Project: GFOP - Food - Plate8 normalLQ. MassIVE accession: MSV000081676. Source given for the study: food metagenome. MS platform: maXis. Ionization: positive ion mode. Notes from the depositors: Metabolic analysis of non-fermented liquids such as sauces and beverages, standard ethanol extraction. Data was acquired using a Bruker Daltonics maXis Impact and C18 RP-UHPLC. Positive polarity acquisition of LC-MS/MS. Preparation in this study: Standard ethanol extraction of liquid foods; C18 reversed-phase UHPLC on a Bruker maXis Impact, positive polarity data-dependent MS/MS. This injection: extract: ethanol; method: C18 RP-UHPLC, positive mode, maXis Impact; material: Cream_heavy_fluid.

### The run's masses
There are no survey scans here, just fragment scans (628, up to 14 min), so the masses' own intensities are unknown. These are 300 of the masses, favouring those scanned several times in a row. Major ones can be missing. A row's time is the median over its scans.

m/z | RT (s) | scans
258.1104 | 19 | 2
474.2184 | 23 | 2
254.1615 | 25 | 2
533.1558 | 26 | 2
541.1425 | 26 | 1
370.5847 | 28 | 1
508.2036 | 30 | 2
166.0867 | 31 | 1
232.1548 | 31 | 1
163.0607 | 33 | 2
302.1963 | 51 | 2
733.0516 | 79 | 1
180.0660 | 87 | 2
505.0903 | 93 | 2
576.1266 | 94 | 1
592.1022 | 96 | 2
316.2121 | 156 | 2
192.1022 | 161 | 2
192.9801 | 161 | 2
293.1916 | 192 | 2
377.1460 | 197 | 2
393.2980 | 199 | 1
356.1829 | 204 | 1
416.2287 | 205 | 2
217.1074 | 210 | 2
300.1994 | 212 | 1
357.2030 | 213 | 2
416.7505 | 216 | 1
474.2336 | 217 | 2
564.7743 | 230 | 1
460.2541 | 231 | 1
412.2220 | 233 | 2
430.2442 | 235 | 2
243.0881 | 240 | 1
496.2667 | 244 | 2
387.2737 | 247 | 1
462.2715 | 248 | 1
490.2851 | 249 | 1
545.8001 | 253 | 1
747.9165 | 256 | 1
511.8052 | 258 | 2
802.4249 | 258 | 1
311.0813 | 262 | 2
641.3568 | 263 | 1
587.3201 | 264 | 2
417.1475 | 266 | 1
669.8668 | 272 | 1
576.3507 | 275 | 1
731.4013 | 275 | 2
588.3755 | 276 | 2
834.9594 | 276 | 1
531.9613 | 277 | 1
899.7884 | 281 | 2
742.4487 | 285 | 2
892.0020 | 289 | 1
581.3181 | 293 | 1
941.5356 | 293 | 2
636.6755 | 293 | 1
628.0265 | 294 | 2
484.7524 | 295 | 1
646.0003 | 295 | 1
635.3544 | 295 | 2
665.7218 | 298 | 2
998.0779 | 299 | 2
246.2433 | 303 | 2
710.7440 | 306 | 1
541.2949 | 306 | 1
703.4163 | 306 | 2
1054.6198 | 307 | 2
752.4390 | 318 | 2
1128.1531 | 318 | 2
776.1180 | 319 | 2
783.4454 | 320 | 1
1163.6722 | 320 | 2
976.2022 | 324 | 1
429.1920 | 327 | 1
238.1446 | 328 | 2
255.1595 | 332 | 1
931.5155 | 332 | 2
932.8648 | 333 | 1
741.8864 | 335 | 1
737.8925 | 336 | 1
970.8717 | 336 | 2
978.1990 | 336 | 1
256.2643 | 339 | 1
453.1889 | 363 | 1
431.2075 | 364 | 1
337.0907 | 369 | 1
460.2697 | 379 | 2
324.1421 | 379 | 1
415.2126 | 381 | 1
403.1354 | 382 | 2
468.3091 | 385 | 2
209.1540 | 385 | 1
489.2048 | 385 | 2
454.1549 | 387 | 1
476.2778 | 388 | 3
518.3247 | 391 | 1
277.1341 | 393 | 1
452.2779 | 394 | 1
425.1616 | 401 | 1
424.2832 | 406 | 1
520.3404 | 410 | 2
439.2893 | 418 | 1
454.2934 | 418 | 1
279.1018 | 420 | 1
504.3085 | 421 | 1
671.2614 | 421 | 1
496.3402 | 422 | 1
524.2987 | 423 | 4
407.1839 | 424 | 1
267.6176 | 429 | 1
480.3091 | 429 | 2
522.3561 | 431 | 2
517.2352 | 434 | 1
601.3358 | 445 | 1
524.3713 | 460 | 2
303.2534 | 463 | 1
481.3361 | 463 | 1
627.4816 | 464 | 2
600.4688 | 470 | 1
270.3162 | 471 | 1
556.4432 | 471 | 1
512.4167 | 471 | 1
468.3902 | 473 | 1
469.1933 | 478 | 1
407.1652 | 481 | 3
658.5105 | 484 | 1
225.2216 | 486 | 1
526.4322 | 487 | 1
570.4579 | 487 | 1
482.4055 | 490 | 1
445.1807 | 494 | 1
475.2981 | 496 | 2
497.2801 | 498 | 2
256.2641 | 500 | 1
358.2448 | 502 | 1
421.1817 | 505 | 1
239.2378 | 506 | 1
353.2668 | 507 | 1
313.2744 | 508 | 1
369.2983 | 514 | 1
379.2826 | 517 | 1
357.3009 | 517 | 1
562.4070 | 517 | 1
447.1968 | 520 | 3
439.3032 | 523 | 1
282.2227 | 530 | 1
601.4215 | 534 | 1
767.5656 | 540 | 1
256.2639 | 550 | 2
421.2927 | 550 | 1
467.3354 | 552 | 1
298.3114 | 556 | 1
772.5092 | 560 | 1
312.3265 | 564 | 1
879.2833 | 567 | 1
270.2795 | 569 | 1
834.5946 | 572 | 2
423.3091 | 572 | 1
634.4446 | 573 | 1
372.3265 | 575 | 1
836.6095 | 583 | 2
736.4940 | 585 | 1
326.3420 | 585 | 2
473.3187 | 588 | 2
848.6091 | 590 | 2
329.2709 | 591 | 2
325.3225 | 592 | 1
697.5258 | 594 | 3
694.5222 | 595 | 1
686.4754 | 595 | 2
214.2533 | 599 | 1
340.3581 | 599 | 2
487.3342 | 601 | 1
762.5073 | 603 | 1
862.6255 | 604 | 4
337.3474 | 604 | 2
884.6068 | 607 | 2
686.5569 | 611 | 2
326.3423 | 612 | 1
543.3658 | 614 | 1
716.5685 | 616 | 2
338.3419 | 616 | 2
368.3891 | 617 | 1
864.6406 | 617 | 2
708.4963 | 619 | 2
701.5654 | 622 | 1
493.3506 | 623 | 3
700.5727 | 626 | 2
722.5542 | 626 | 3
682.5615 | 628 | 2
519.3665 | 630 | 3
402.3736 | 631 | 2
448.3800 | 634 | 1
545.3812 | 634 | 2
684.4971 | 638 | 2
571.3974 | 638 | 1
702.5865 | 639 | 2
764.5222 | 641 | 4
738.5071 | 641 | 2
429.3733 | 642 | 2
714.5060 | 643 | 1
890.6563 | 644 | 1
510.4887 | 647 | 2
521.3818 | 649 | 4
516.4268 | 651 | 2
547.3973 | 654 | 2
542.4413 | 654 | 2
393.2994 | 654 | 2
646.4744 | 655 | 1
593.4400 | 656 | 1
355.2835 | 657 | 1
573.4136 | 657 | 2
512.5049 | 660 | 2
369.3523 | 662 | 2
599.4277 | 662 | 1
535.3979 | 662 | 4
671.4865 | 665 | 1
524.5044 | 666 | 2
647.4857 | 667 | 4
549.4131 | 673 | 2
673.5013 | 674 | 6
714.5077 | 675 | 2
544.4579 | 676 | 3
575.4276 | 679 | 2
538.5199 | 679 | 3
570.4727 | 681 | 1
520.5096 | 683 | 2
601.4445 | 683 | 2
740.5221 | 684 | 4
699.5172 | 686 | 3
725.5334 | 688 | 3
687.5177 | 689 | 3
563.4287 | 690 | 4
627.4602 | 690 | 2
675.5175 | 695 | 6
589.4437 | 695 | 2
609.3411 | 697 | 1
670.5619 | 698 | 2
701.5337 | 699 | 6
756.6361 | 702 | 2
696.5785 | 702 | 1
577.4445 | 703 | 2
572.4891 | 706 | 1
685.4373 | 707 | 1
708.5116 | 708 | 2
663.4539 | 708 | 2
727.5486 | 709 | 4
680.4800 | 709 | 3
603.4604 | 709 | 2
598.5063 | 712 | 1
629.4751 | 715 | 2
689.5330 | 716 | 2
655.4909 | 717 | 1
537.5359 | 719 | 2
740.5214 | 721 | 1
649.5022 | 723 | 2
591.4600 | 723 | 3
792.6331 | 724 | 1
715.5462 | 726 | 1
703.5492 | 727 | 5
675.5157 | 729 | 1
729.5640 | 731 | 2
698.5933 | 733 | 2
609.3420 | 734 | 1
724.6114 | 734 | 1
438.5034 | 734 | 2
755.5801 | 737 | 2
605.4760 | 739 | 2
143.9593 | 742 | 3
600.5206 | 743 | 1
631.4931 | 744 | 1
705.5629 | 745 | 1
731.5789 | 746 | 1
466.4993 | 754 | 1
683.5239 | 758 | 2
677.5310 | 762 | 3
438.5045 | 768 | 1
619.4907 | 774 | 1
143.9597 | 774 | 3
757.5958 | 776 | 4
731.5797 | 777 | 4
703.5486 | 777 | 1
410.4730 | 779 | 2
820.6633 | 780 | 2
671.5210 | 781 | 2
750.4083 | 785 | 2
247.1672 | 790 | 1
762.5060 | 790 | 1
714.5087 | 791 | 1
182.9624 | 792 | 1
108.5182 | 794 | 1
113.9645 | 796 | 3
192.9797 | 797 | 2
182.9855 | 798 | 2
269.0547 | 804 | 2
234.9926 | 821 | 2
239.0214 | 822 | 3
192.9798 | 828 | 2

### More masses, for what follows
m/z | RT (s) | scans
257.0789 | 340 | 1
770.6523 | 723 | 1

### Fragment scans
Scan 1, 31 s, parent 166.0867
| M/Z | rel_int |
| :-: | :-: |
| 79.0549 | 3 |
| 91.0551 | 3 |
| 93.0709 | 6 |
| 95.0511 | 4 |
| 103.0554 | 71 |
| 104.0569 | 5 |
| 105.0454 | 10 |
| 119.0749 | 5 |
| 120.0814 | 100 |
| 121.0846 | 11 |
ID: Phenylalanine, C9H11NO2, [M+H]+, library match (level 2). SMILES NC(Cc1ccccc1)C(=O)O A positional isomer or stereoisomer could give the same spectrum.
Assigned peaks: 79.0549: C6H7+ (loss of C3H5NO2) | 91.0551: C7H7+ benzyl/tropylium | 93.0709: C7H9+ (loss of C2H3NO2) | 103.0554: C8H7+ (loss of CH5NO2) | 120.0814: C8H10N+ phenylalanine immonium

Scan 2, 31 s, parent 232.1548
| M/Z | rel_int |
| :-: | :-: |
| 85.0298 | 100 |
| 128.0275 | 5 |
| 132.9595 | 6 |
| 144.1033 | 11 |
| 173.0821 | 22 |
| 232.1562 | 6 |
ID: CAR 4:0, C11H21NO4, [M+H]+; acylcarnitine by its class-specific fragments. The spectrum gives chain length, not branching or attachment site.
Assigned peaks: 85.0298: C4H5O2+ (loss of C7H17NO2) | 144.1033: C7H14NO2+ (loss of C4H8O2) | 173.0821: C8H13O4+ (loss of C3H9N) | 232.1562: C11H22NO4+ precursor

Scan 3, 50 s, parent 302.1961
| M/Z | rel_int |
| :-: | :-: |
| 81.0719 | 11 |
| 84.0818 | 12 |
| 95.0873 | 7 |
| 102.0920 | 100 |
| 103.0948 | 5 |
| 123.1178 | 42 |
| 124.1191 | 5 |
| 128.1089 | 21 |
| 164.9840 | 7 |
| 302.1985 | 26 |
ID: [M+H]+ of C15H27NO5; best candidate, uncertain: CC1(C)CC(OC(=O)CCC(=O)O)CC(C)(C)N1CCO. (p = 0.65).
Assigned peaks: 84.0818: C5H10N+ | 102.0920: C5H12NO+ | 123.1178: C9H15+ (loss of C6H13NO5) | 302.1985: C15H28NO5+ precursor
Chance of each structure for C15H27NO5 [M+H]+: CC1(C)CC(OC(=O)CCC(=O)O)CC(C)(C)N1CCO: 0.65 | CC1(C)CC(O)CC(C)(C)N1CCOC(=O)CCC(=O)O: 0.05 | CCON1C(C)(C)CC(OC(=O)CCC(=O)O)CC1(C)C: 0.04 | CC(O)N1C(C)(C)CC(OC(=O)CCC(=O)O)CC1(C)C: 0.03 | other: 0.23

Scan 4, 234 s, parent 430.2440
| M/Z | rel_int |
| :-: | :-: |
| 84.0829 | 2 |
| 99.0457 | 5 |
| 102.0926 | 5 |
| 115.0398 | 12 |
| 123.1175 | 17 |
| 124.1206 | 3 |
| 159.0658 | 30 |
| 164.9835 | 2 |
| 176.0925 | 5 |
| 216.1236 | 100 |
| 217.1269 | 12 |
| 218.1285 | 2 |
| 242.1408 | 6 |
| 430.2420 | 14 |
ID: Likely COC(=O)CCC(=O)OCCN1C(C)(C)CC(OC(=O)CCC(=O)OC)CC1(C)C (C21H35NO8, [M+H]+). (p = 0.78). Likely class: Carboxylic acids and derivatives.
Assigned peaks: 102.0926: C5H12NO+ | 115.0398: C5H7O3+ | 123.1175: C9H15+ | 159.0658: C7H11O4+ | 176.0925: C7H14NO4+ | 216.1236: C10H18NO4+ | 242.1408: C12H20NO4+ (loss of C9H16O4) | 430.2420: C21H36NO8+ precursor
Chance of each structure for C21H35NO8 [M+H]+: COC(=O)CCC(=O)OCCN1C(C)(C)CC(OC(=O)CCC(=O)OC)CC1(C)C: 0.78 | other: 0.22

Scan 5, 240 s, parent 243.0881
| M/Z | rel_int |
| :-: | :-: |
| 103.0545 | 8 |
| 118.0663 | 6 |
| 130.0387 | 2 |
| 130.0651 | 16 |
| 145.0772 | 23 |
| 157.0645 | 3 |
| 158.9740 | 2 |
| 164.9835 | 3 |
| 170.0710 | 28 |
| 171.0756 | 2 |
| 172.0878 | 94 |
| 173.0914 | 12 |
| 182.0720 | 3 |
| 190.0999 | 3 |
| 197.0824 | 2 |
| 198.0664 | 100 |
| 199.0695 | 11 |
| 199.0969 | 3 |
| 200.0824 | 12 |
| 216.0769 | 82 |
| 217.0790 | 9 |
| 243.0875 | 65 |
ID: Putatively lumichrome (C12H10N4O2, [M+H]+): Cc1cc2nc3[nH]c(=O)[nH]c(=O)c3nc2cc1C.
Assigned peaks: 103.0545: C8H7+ (loss of C4H4N4O2) | 118.0663: C8H8N+ (loss of C4H3N3O2) | 130.0651: C9H8N+ (loss of C3H3N3O2) | 145.0772: C9H9N2+ (loss of C3H2N2O2) | 172.0878: C10H10N3+ (loss of C2HNO2) | 182.0720: C11H8N3+ (loss of CH3NO2) | 197.0824: C11H9N4+ (loss of CH2O2) | 198.0664: C11H8N3O+ (loss of CH3NO) | 200.0824: C11H10N3O+ (loss of HNCO) | 243.0875: C12H11N4O2+ precursor

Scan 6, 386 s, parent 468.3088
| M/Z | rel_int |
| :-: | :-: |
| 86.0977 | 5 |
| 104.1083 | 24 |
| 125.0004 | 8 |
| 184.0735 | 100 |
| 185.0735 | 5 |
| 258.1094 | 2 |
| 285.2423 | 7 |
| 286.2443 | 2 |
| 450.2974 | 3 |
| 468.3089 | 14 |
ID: lysophosphatidylcholine; LPC 14:0; C22H46NO7P; [M+H]+.
Assigned peaks: 86.0977: C5H12N+ | 104.1083: C5H14NO+ | 125.0004: C2H6O4P+ | 184.0735: C5H15NO4P+ | 468.3089: C22H47NO7P+ precursor

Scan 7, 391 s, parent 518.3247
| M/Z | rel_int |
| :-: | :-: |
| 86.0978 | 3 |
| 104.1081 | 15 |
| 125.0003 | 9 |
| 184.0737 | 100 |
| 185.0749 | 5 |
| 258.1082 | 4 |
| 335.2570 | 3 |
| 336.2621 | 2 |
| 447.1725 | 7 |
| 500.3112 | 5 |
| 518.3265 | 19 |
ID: Fragments are those of a lysophosphatidylcholine. Mass fits LPC 18:3, C26H48NO7P, as [M+H]+. The chain is known only by its carbons and double bonds.
Assigned peaks: 104.1081: C5H14NO+ | 125.0003: C2H6O4P+ | 184.0737: C5H15NO4P+ | 518.3265: C26H49NO7P+ precursor

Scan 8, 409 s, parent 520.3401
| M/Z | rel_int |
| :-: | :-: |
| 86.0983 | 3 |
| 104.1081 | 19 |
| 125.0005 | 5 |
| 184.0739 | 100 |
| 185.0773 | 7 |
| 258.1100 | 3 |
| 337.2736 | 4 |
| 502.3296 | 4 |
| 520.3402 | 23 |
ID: [M+H]+ of LPC 18:2, C26H50NO7P (rule-based lipid annotation). Double-bond position and branching are not determined.
Assigned peaks: 104.1081: C5H14NO+ | 125.0005: C2H6O4P+ | 184.0739: C5H15NO4P+ | 520.3402: C26H51NO7P+ precursor

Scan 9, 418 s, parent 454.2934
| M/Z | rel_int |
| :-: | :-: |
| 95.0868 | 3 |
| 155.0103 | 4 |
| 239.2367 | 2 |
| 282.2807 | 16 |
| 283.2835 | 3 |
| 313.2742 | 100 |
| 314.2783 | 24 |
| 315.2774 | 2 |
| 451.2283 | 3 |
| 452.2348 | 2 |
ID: LPE 16:0, C21H44NO7P, [M+H]+; lysophosphatidylethanolamine by its class-specific fragments. Branching and the place of the chain on the backbone are not determined.
Assigned peaks: 282.2807: C18H36NO+ (loss of C3H9O6P)

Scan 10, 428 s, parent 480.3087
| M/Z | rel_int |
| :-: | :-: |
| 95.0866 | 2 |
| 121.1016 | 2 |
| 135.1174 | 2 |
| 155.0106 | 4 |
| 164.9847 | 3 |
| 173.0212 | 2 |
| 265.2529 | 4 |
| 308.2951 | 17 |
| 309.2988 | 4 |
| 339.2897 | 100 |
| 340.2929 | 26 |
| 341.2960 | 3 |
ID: Lipid: LPE 18:1 (C23H46NO7P, [M+H]+).

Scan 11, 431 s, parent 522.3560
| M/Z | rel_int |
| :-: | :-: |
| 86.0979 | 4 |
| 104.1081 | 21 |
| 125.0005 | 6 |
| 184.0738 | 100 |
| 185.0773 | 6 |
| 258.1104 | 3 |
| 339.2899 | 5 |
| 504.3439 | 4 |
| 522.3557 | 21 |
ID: LPC 18:1, C26H52NO7P, [M+H]+; lysophosphatidylcholine by its class-specific fragments. Double-bond position and branching are not determined.
Assigned peaks: 104.1081: C5H14NO+ | 125.0005: C2H6O4P+ | 184.0738: C5H15NO4P+ | 522.3557: C26H53NO7P+ precursor

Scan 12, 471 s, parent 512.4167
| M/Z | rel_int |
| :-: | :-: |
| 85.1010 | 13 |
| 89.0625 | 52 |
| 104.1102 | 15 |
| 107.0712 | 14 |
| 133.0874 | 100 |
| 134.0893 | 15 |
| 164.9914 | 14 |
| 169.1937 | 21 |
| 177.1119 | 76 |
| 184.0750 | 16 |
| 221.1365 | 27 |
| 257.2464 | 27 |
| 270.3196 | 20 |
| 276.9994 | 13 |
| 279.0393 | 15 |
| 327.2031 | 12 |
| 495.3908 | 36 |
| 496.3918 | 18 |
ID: Tentatively Dodecylheptaglycol, CCCCCCCCCCCCOCCOCCOCCOCCOCCOCCOCCO or a related isomer (C26H54O8, [M+NH4]+).

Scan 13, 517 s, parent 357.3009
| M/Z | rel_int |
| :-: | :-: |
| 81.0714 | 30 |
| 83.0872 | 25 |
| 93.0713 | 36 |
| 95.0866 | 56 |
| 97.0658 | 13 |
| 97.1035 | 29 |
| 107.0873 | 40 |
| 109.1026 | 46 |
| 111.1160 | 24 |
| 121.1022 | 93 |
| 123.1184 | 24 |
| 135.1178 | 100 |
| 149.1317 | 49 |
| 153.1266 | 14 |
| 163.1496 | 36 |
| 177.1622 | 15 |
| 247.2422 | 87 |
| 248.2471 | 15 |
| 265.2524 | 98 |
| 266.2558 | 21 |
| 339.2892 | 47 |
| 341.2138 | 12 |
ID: Lipid MG 18:1 (C21H40O4, [M+H]+), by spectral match.
Assigned peaks: 93.0713: C7H9+ | 95.0866: C7H11+ | 97.0658: C6H9O+ | 109.1026: C8H13+ | 121.1022: C9H13+ | 123.1184: C9H15+ | 135.1178: C10H15+ | 163.1496: C12H19+

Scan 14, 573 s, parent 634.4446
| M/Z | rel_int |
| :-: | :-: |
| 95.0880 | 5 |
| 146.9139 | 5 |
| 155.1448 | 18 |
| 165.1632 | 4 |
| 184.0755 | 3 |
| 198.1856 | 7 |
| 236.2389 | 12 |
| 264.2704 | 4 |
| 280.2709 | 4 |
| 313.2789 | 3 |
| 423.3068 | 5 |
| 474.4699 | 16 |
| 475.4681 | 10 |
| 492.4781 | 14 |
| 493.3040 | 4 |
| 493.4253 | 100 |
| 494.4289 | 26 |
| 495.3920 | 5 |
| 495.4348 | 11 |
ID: phosphatidylethanolamine; PE 28:1; C33H64NO8P; [M+H]+.
Assigned peaks: 155.1448: C10H19O+ | 198.1856: C12H24NO+ | 236.2389: C16H30N+ | 474.4699: C32H60NO+ (loss of CH5O7P)

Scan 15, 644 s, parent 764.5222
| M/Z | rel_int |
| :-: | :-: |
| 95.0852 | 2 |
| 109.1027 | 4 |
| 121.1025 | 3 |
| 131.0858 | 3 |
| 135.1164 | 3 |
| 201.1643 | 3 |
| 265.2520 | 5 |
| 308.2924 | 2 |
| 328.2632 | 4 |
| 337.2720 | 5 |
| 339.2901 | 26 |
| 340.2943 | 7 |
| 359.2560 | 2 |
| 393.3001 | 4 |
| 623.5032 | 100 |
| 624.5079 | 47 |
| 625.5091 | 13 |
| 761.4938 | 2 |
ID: phosphatidylethanolamine; PE 38:6; C43H74NO8P; [M+H]+.

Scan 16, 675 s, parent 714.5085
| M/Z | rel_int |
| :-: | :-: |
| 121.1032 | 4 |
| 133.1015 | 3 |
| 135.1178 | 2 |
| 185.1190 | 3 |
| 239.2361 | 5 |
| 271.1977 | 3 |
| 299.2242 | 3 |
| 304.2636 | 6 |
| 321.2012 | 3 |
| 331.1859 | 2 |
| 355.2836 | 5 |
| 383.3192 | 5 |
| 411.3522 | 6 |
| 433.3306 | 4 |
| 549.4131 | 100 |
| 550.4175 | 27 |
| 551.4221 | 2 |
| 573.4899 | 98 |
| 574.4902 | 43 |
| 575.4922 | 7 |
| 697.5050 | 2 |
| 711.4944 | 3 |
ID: Lipid: PE 34:3 (C39H72NO8P, [M+H]+). Sum composition; the individual chains are not resolved.
Assigned peaks: 573.4899: C37H65O4+ (loss of C2H8NO4P)

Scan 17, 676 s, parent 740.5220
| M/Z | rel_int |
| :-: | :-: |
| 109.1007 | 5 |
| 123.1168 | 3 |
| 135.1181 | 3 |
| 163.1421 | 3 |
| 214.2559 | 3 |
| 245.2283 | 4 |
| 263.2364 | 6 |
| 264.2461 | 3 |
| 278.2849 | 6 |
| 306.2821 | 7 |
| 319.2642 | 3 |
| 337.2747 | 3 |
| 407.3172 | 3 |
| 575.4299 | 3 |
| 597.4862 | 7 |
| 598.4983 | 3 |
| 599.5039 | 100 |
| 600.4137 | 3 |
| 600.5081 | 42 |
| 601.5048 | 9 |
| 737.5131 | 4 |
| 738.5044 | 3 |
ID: [M+H]+ of PE 36:4, C41H74NO8P (rule-based lipid annotation). Only the total of carbons and double bonds is known.
Assigned peaks: 278.2849: C19H36N+

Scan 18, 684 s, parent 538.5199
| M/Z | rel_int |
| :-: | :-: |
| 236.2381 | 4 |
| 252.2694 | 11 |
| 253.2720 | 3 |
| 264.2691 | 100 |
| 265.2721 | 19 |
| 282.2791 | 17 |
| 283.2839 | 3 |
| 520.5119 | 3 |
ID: ceramide; Cer 18:1;O2/16:0; C34H67NO3; [M+H]+.
Assigned peaks: 252.2694: C17H34N+ | 264.2691: C18H34N+

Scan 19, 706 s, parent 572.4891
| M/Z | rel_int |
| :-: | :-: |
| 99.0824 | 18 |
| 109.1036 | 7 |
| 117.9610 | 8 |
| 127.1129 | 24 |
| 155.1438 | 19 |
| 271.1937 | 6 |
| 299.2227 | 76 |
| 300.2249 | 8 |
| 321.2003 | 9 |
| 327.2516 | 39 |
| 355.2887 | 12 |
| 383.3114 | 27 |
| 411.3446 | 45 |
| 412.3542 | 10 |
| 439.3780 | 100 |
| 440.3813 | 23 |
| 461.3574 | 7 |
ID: Lipid: TG 30:0 (C33H62O6, [M+NH4]+). Sum composition; the individual chains are not resolved.
Assigned peaks: 127.1129: C8H15O+ | 155.1438: C10H19O+ | 299.2227: C17H31O4+

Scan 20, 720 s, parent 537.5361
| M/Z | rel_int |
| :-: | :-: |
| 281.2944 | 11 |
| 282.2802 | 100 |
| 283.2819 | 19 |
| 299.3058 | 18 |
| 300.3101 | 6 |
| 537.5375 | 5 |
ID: Tentatively N-[2-(hexadecanoylamino)ethyl]hexadecanamide, CCCCCCCCCCCCCCCC(=O)NCCNC(=O)CCCCCCCCCCCCCCC or a related isomer (C34H68N2O2, [M+H]+). This scan alone may not settle the call. (p = 0.60).
Assigned peaks: 282.2802: C18H36NO+ | 537.5375: C34H69N2O2+ precursor

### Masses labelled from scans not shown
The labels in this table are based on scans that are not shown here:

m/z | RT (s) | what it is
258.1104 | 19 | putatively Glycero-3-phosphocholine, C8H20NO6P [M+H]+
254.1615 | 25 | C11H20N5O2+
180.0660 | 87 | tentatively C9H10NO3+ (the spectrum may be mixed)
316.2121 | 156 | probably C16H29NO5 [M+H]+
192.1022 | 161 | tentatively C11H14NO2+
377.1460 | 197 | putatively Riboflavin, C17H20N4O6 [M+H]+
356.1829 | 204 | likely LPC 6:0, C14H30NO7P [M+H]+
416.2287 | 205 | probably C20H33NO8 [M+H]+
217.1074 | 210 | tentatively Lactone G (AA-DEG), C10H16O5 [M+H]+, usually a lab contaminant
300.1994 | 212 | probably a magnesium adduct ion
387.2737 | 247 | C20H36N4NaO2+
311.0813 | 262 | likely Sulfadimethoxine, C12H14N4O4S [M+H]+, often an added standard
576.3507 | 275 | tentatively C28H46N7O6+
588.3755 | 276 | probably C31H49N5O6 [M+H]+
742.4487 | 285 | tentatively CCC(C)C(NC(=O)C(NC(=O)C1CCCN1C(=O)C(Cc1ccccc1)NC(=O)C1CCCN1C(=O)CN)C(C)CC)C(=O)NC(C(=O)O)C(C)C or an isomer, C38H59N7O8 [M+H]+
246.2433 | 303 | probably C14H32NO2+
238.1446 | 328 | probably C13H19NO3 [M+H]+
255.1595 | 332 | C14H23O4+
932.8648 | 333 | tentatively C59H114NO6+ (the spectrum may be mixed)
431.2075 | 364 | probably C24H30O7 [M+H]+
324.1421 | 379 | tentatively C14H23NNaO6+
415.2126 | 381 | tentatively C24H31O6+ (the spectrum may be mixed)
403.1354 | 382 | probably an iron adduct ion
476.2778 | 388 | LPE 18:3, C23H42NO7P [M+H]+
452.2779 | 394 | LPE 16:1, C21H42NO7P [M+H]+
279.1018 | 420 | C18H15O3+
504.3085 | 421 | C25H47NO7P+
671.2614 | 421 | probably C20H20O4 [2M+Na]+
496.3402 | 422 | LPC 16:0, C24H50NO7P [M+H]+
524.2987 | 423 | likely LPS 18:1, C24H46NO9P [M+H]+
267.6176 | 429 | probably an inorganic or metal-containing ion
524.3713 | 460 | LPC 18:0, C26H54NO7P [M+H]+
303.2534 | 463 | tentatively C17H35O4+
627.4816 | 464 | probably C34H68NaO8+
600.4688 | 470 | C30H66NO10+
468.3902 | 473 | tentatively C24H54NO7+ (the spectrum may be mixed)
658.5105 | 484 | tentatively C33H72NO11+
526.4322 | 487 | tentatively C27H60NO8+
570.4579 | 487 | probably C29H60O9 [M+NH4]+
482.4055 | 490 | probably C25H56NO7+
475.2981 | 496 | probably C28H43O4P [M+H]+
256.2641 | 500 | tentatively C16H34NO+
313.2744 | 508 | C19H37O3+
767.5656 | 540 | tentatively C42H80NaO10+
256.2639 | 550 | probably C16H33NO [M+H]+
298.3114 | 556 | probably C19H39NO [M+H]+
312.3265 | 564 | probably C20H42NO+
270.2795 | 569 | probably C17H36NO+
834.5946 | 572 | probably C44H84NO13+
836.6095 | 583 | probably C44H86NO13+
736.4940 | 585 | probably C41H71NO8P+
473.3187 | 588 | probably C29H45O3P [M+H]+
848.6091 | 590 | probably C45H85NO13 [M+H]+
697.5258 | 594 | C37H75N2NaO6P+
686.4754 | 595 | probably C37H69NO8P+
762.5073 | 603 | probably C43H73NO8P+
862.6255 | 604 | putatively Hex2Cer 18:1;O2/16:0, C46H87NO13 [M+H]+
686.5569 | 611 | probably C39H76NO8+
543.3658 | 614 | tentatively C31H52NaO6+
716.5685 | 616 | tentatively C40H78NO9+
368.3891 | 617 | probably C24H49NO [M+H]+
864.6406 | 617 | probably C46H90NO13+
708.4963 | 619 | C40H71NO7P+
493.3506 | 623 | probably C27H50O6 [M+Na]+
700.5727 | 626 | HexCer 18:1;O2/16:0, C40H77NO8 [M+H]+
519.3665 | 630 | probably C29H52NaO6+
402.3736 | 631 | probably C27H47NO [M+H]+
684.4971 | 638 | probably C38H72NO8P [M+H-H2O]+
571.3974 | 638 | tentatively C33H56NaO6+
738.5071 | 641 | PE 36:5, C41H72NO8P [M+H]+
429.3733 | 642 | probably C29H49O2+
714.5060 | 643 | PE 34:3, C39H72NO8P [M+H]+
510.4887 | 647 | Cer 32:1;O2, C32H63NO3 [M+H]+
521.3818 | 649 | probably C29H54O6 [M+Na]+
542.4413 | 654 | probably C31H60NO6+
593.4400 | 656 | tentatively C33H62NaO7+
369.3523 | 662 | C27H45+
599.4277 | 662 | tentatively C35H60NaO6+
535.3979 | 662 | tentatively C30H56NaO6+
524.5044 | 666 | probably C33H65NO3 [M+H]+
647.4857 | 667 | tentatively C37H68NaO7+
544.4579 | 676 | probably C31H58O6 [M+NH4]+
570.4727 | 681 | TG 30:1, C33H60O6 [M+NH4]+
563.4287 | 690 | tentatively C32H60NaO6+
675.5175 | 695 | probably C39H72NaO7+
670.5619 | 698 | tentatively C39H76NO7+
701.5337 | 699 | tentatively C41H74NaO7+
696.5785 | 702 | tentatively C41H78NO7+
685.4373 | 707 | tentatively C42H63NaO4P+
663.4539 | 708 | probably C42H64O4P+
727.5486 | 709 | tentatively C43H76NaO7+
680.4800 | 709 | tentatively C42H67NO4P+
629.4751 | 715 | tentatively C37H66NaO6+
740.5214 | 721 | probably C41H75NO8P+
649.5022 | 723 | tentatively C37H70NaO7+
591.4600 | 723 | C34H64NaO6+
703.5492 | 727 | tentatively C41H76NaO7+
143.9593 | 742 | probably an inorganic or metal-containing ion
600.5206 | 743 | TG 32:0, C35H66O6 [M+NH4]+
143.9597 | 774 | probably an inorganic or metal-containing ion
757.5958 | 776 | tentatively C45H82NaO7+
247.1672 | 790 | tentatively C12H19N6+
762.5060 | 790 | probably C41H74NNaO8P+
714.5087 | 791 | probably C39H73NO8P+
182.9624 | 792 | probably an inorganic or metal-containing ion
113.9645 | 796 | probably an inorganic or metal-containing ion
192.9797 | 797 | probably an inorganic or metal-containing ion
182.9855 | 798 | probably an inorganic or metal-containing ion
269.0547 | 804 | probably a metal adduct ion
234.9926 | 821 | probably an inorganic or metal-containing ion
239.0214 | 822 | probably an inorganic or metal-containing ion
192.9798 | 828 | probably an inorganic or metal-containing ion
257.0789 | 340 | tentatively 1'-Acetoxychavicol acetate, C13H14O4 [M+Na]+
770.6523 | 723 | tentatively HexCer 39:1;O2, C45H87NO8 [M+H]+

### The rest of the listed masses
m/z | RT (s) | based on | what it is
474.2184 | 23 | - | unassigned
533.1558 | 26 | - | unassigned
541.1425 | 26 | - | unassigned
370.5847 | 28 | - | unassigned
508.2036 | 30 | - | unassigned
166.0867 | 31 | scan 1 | putatively Phenylalanine, C9H11NO2 [M+H]+
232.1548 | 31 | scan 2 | CAR 4:0, C11H21NO4 [M+H]+
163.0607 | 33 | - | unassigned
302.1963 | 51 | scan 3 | tentatively CC1(C)CC(OC(=O)CCC(=O)O)CC(C)(C)N1CCO, C15H27NO5 [M+H]+, usually a lab contaminant
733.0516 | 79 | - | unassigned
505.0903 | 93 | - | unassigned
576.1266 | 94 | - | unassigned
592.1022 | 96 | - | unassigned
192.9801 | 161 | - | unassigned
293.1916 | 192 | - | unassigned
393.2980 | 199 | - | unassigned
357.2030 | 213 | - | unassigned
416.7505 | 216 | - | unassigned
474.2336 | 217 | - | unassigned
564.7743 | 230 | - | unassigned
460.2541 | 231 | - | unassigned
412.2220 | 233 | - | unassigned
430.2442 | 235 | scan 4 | likely COC(=O)CCC(=O)OCCN1C(C)(C)CC(OC(=O)CCC(=O)OC)CC1(C)C, C21H35NO8 [M+H]+, usually a lab contaminant
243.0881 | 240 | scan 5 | putatively lumichrome, C12H10N4O2 [M+H]+
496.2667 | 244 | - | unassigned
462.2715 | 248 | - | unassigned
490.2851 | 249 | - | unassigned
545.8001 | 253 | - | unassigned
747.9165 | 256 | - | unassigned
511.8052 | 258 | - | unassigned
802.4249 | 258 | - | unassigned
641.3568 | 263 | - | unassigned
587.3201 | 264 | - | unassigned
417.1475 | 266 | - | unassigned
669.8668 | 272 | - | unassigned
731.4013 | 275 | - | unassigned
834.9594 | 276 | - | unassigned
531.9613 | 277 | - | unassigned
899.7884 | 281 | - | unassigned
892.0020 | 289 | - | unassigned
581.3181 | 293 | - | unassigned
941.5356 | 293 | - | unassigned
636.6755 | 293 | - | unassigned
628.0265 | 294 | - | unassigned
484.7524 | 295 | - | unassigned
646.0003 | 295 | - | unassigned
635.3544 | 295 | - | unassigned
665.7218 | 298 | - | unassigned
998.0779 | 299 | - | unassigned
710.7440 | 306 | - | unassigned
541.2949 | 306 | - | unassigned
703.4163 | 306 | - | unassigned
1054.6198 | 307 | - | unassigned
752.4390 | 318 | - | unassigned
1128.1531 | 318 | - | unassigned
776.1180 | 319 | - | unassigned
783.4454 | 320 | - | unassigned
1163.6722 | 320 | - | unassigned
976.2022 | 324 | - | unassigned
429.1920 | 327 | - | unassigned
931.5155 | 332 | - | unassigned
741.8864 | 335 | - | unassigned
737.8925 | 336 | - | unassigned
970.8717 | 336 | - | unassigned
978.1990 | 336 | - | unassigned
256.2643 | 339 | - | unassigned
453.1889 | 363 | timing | probably [M+Na]+ of the molecule that gives 431.2075 (C24H30O7)
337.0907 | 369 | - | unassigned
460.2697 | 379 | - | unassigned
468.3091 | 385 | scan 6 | LPC 14:0, C22H46NO7P [M+H]+
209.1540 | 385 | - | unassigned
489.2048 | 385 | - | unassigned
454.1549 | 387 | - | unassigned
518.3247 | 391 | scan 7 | LPC 18:3, C26H48NO7P [M+H]+
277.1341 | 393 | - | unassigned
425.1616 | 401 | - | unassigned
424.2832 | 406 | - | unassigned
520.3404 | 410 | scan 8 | LPC 18:2, C26H50NO7P [M+H]+
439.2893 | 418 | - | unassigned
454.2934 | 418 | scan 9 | LPE 16:0, C21H44NO7P [M+H]+
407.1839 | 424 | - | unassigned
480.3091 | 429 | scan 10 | LPE 18:1, C23H46NO7P [M+H]+
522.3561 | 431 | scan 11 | LPC 18:1, C26H52NO7P [M+H]+
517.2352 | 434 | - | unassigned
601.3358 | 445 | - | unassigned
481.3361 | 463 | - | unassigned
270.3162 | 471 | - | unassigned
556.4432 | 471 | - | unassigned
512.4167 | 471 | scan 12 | tentatively Dodecylheptaglycol or an isomer, C26H54O8 [M+NH4]+, usually a lab contaminant
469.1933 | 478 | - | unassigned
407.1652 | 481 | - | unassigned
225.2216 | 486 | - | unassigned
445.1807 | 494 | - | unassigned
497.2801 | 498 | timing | probably [M+Na]+ of the molecule that gives 475.2981 (C28H43O4P)
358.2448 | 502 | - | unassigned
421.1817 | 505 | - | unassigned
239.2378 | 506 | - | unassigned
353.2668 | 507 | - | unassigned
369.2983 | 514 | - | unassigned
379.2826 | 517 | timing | probably [M+Na]+ of the molecule that gives 357.3009 (putatively MG 18:1)
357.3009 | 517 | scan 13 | putatively MG 18:1, C21H40O4 [M+H]+
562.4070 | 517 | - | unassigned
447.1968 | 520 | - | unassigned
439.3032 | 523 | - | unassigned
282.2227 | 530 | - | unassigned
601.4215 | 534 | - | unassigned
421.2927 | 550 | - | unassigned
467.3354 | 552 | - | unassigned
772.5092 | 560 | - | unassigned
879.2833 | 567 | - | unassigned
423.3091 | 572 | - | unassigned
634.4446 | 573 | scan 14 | PE 28:1, C33H64NO8P [M+H]+
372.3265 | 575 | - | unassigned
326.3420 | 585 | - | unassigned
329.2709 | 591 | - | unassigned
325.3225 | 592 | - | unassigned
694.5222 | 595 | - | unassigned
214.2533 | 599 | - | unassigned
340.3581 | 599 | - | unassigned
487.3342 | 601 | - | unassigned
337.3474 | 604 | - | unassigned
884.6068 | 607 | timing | probably [M+Na]+ of the molecule that gives 862.6255 (putatively Hex2Cer 18:1;O2/16:0)
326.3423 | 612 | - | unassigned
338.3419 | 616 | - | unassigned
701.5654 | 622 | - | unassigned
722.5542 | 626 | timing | probably [M+Na]+ of the molecule that gives 700.5727 (HexCer 18:1;O2/16:0)
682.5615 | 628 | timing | probably [M+H-H2O]+ of the molecule that gives 700.5727 (HexCer 18:1;O2/16:0)
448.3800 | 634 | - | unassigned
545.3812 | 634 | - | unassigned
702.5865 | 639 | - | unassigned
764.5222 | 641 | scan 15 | PE 38:6, C43H74NO8P [M+H]+
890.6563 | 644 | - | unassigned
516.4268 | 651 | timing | probably [M+NH4]+ of the molecule that gives 521.3818 (C29H54O6)
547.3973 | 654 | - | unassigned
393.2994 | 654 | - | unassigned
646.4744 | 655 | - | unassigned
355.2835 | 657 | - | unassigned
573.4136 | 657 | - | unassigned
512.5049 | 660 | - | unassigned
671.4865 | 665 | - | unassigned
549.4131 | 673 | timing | probably [M+Na]+ of the molecule that gives 544.4579 (C31H58O6)
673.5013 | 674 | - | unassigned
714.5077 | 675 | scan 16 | PE 34:3, C39H72NO8P [M+H]+
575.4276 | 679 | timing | probably [M+Na]+ of the molecule that gives 570.4727 (TG 30:1)
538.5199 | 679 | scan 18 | Cer 18:1;O2/16:0, C34H67NO3 [M+H]+
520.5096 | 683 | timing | probably [M+H-H2O]+ of the molecule that gives 538.5199 (Cer 18:1;O2/16:0)
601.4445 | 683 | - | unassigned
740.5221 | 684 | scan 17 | PE 36:4, C41H74NO8P [M+H]+
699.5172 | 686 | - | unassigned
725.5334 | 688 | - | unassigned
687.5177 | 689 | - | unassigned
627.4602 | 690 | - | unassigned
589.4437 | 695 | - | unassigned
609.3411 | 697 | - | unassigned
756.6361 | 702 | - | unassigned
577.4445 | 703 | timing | probably [M+Na]+ of the molecule that gives 572.4891 (TG 30:0)
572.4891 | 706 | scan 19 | TG 30:0, C33H62O6 [M+NH4]+
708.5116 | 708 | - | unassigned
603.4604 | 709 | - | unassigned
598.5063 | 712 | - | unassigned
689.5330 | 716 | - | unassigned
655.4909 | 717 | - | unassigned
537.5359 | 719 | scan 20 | tentatively N-[2-(hexadecanoylamino)ethyl]hexadecanamide or an isomer, C34H68N2O2 [M+H]+, usually a lab contaminant
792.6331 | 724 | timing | probably [M+Na]+ of the molecule that gives 770.6523 (tentatively HexCer 39:1;O2)
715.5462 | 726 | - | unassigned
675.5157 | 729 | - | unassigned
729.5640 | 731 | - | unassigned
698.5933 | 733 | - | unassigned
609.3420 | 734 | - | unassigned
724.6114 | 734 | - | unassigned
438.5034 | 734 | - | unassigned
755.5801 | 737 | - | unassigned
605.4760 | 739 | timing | probably [M+Na]+ of the molecule that gives 600.5206 (TG 32:0)
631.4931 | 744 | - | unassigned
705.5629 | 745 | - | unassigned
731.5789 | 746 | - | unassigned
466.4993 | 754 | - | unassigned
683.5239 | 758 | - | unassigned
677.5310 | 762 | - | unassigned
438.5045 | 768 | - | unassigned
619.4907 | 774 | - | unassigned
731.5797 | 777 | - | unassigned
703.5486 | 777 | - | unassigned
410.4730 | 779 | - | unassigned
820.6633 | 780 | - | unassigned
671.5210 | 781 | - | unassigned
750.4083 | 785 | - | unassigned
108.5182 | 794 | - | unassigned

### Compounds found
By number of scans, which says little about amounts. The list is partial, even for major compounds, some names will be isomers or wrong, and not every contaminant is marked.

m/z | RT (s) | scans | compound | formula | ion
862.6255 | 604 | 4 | putatively Hex2Cer 18:1;O2/16:0 | C46H87NO13 | [M+H]+
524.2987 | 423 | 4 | likely LPS 18:1 | C24H46NO9P | [M+H]+
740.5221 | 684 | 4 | PE 36:4 | C41H74NO8P | [M+H]+
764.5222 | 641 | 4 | PE 38:6 | C43H74NO8P | [M+H]+
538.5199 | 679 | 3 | Cer 18:1;O2/16:0 | C34H67NO3 | [M+H]+
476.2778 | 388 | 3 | LPE 18:3 | C23H42NO7P | [M+H]+
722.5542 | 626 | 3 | HexCer 18:1;O2/16:0 | C40H77NO8 | probably [M+Na]+
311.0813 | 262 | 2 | likely Sulfadimethoxine, often an added standard | C12H14N4O4S | [M+H]+
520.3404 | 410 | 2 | LPC 18:2 | C26H50NO7P | [M+H]+
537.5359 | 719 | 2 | tentatively N-[2-(hexadecanoylamino)ethyl]hexadecanamide or an isomer, usually a lab contaminant | C34H68N2O2 | [M+H]+
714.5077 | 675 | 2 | PE 34:3 | C39H72NO8P | [M+H]+
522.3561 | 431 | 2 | LPC 18:1 | C26H52NO7P | [M+H]+
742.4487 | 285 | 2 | tentatively CCC(C)C(NC(=O)C(NC(=O)C1CCCN1C(=O)C(Cc1ccccc1)NC(=O)C1CCCN1C(=O)CN)C(C)CC)C(=O)NC(C(=O)O)C(C)C or an isomer | C38H59N7O8 | [M+H]+
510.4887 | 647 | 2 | Cer 32:1;O2 | C32H63NO3 | [M+H]+
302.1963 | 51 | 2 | tentatively CC1(C)CC(OC(=O)CCC(=O)O)CC(C)(C)N1CCO, usually a lab contaminant | C15H27NO5 | [M+H]+
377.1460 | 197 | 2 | putatively Riboflavin | C17H20N4O6 | [M+H]+
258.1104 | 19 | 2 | putatively Glycero-3-phosphocholine | C8H20NO6P | [M+H]+
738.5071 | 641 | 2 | PE 36:5 | C41H72NO8P | [M+H]+
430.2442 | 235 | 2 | likely COC(=O)CCC(=O)OCCN1C(C)(C)CC(OC(=O)CCC(=O)OC)CC1(C)C, usually a lab contaminant | C21H35NO8 | [M+H]+
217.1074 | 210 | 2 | tentatively Lactone G (AA-DEG), usually a lab contaminant | C10H16O5 | [M+H]+
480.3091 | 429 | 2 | LPE 18:1 | C23H46NO7P | [M+H]+
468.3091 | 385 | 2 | LPC 14:0 | C22H46NO7P | [M+H]+
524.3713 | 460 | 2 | LPC 18:0 | C26H54NO7P | [M+H]+
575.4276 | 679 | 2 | TG 30:1 | C33H60O6 | probably [M+Na]+
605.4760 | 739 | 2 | TG 32:0 | C35H66O6 | probably [M+Na]+
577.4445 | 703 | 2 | TG 30:0 | C33H62O6 | probably [M+Na]+
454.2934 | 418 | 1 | LPE 16:0 | C21H44NO7P | [M+H]+
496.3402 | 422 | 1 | LPC 16:0 | C24H50NO7P | [M+H]+
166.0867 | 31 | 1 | putatively Phenylalanine | C9H11NO2 | [M+H]+
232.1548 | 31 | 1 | CAR 4:0 | C11H21NO4 | [M+H]+
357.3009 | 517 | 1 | putatively MG 18:1 | C21H40O4 | [M+H]+
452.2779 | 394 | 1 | LPE 16:1 | C21H42NO7P | [M+H]+
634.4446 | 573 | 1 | PE 28:1 | C33H64NO8P | [M+H]+
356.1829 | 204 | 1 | likely LPC 6:0 | C14H30NO7P | [M+H]+
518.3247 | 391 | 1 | LPC 18:3 | C26H48NO7P | [M+H]+
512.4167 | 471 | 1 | tentatively Dodecylheptaglycol or an isomer, usually a lab contaminant | C26H54O8 | [M+NH4]+
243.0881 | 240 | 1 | putatively lumichrome | C12H10N4O2 | [M+H]+
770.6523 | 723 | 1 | tentatively HexCer 39:1;O2 | C45H87NO8 | [M+H]+
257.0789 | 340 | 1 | tentatively 1'-Acetoxychavicol acetate | C13H14O4 | [M+Na]+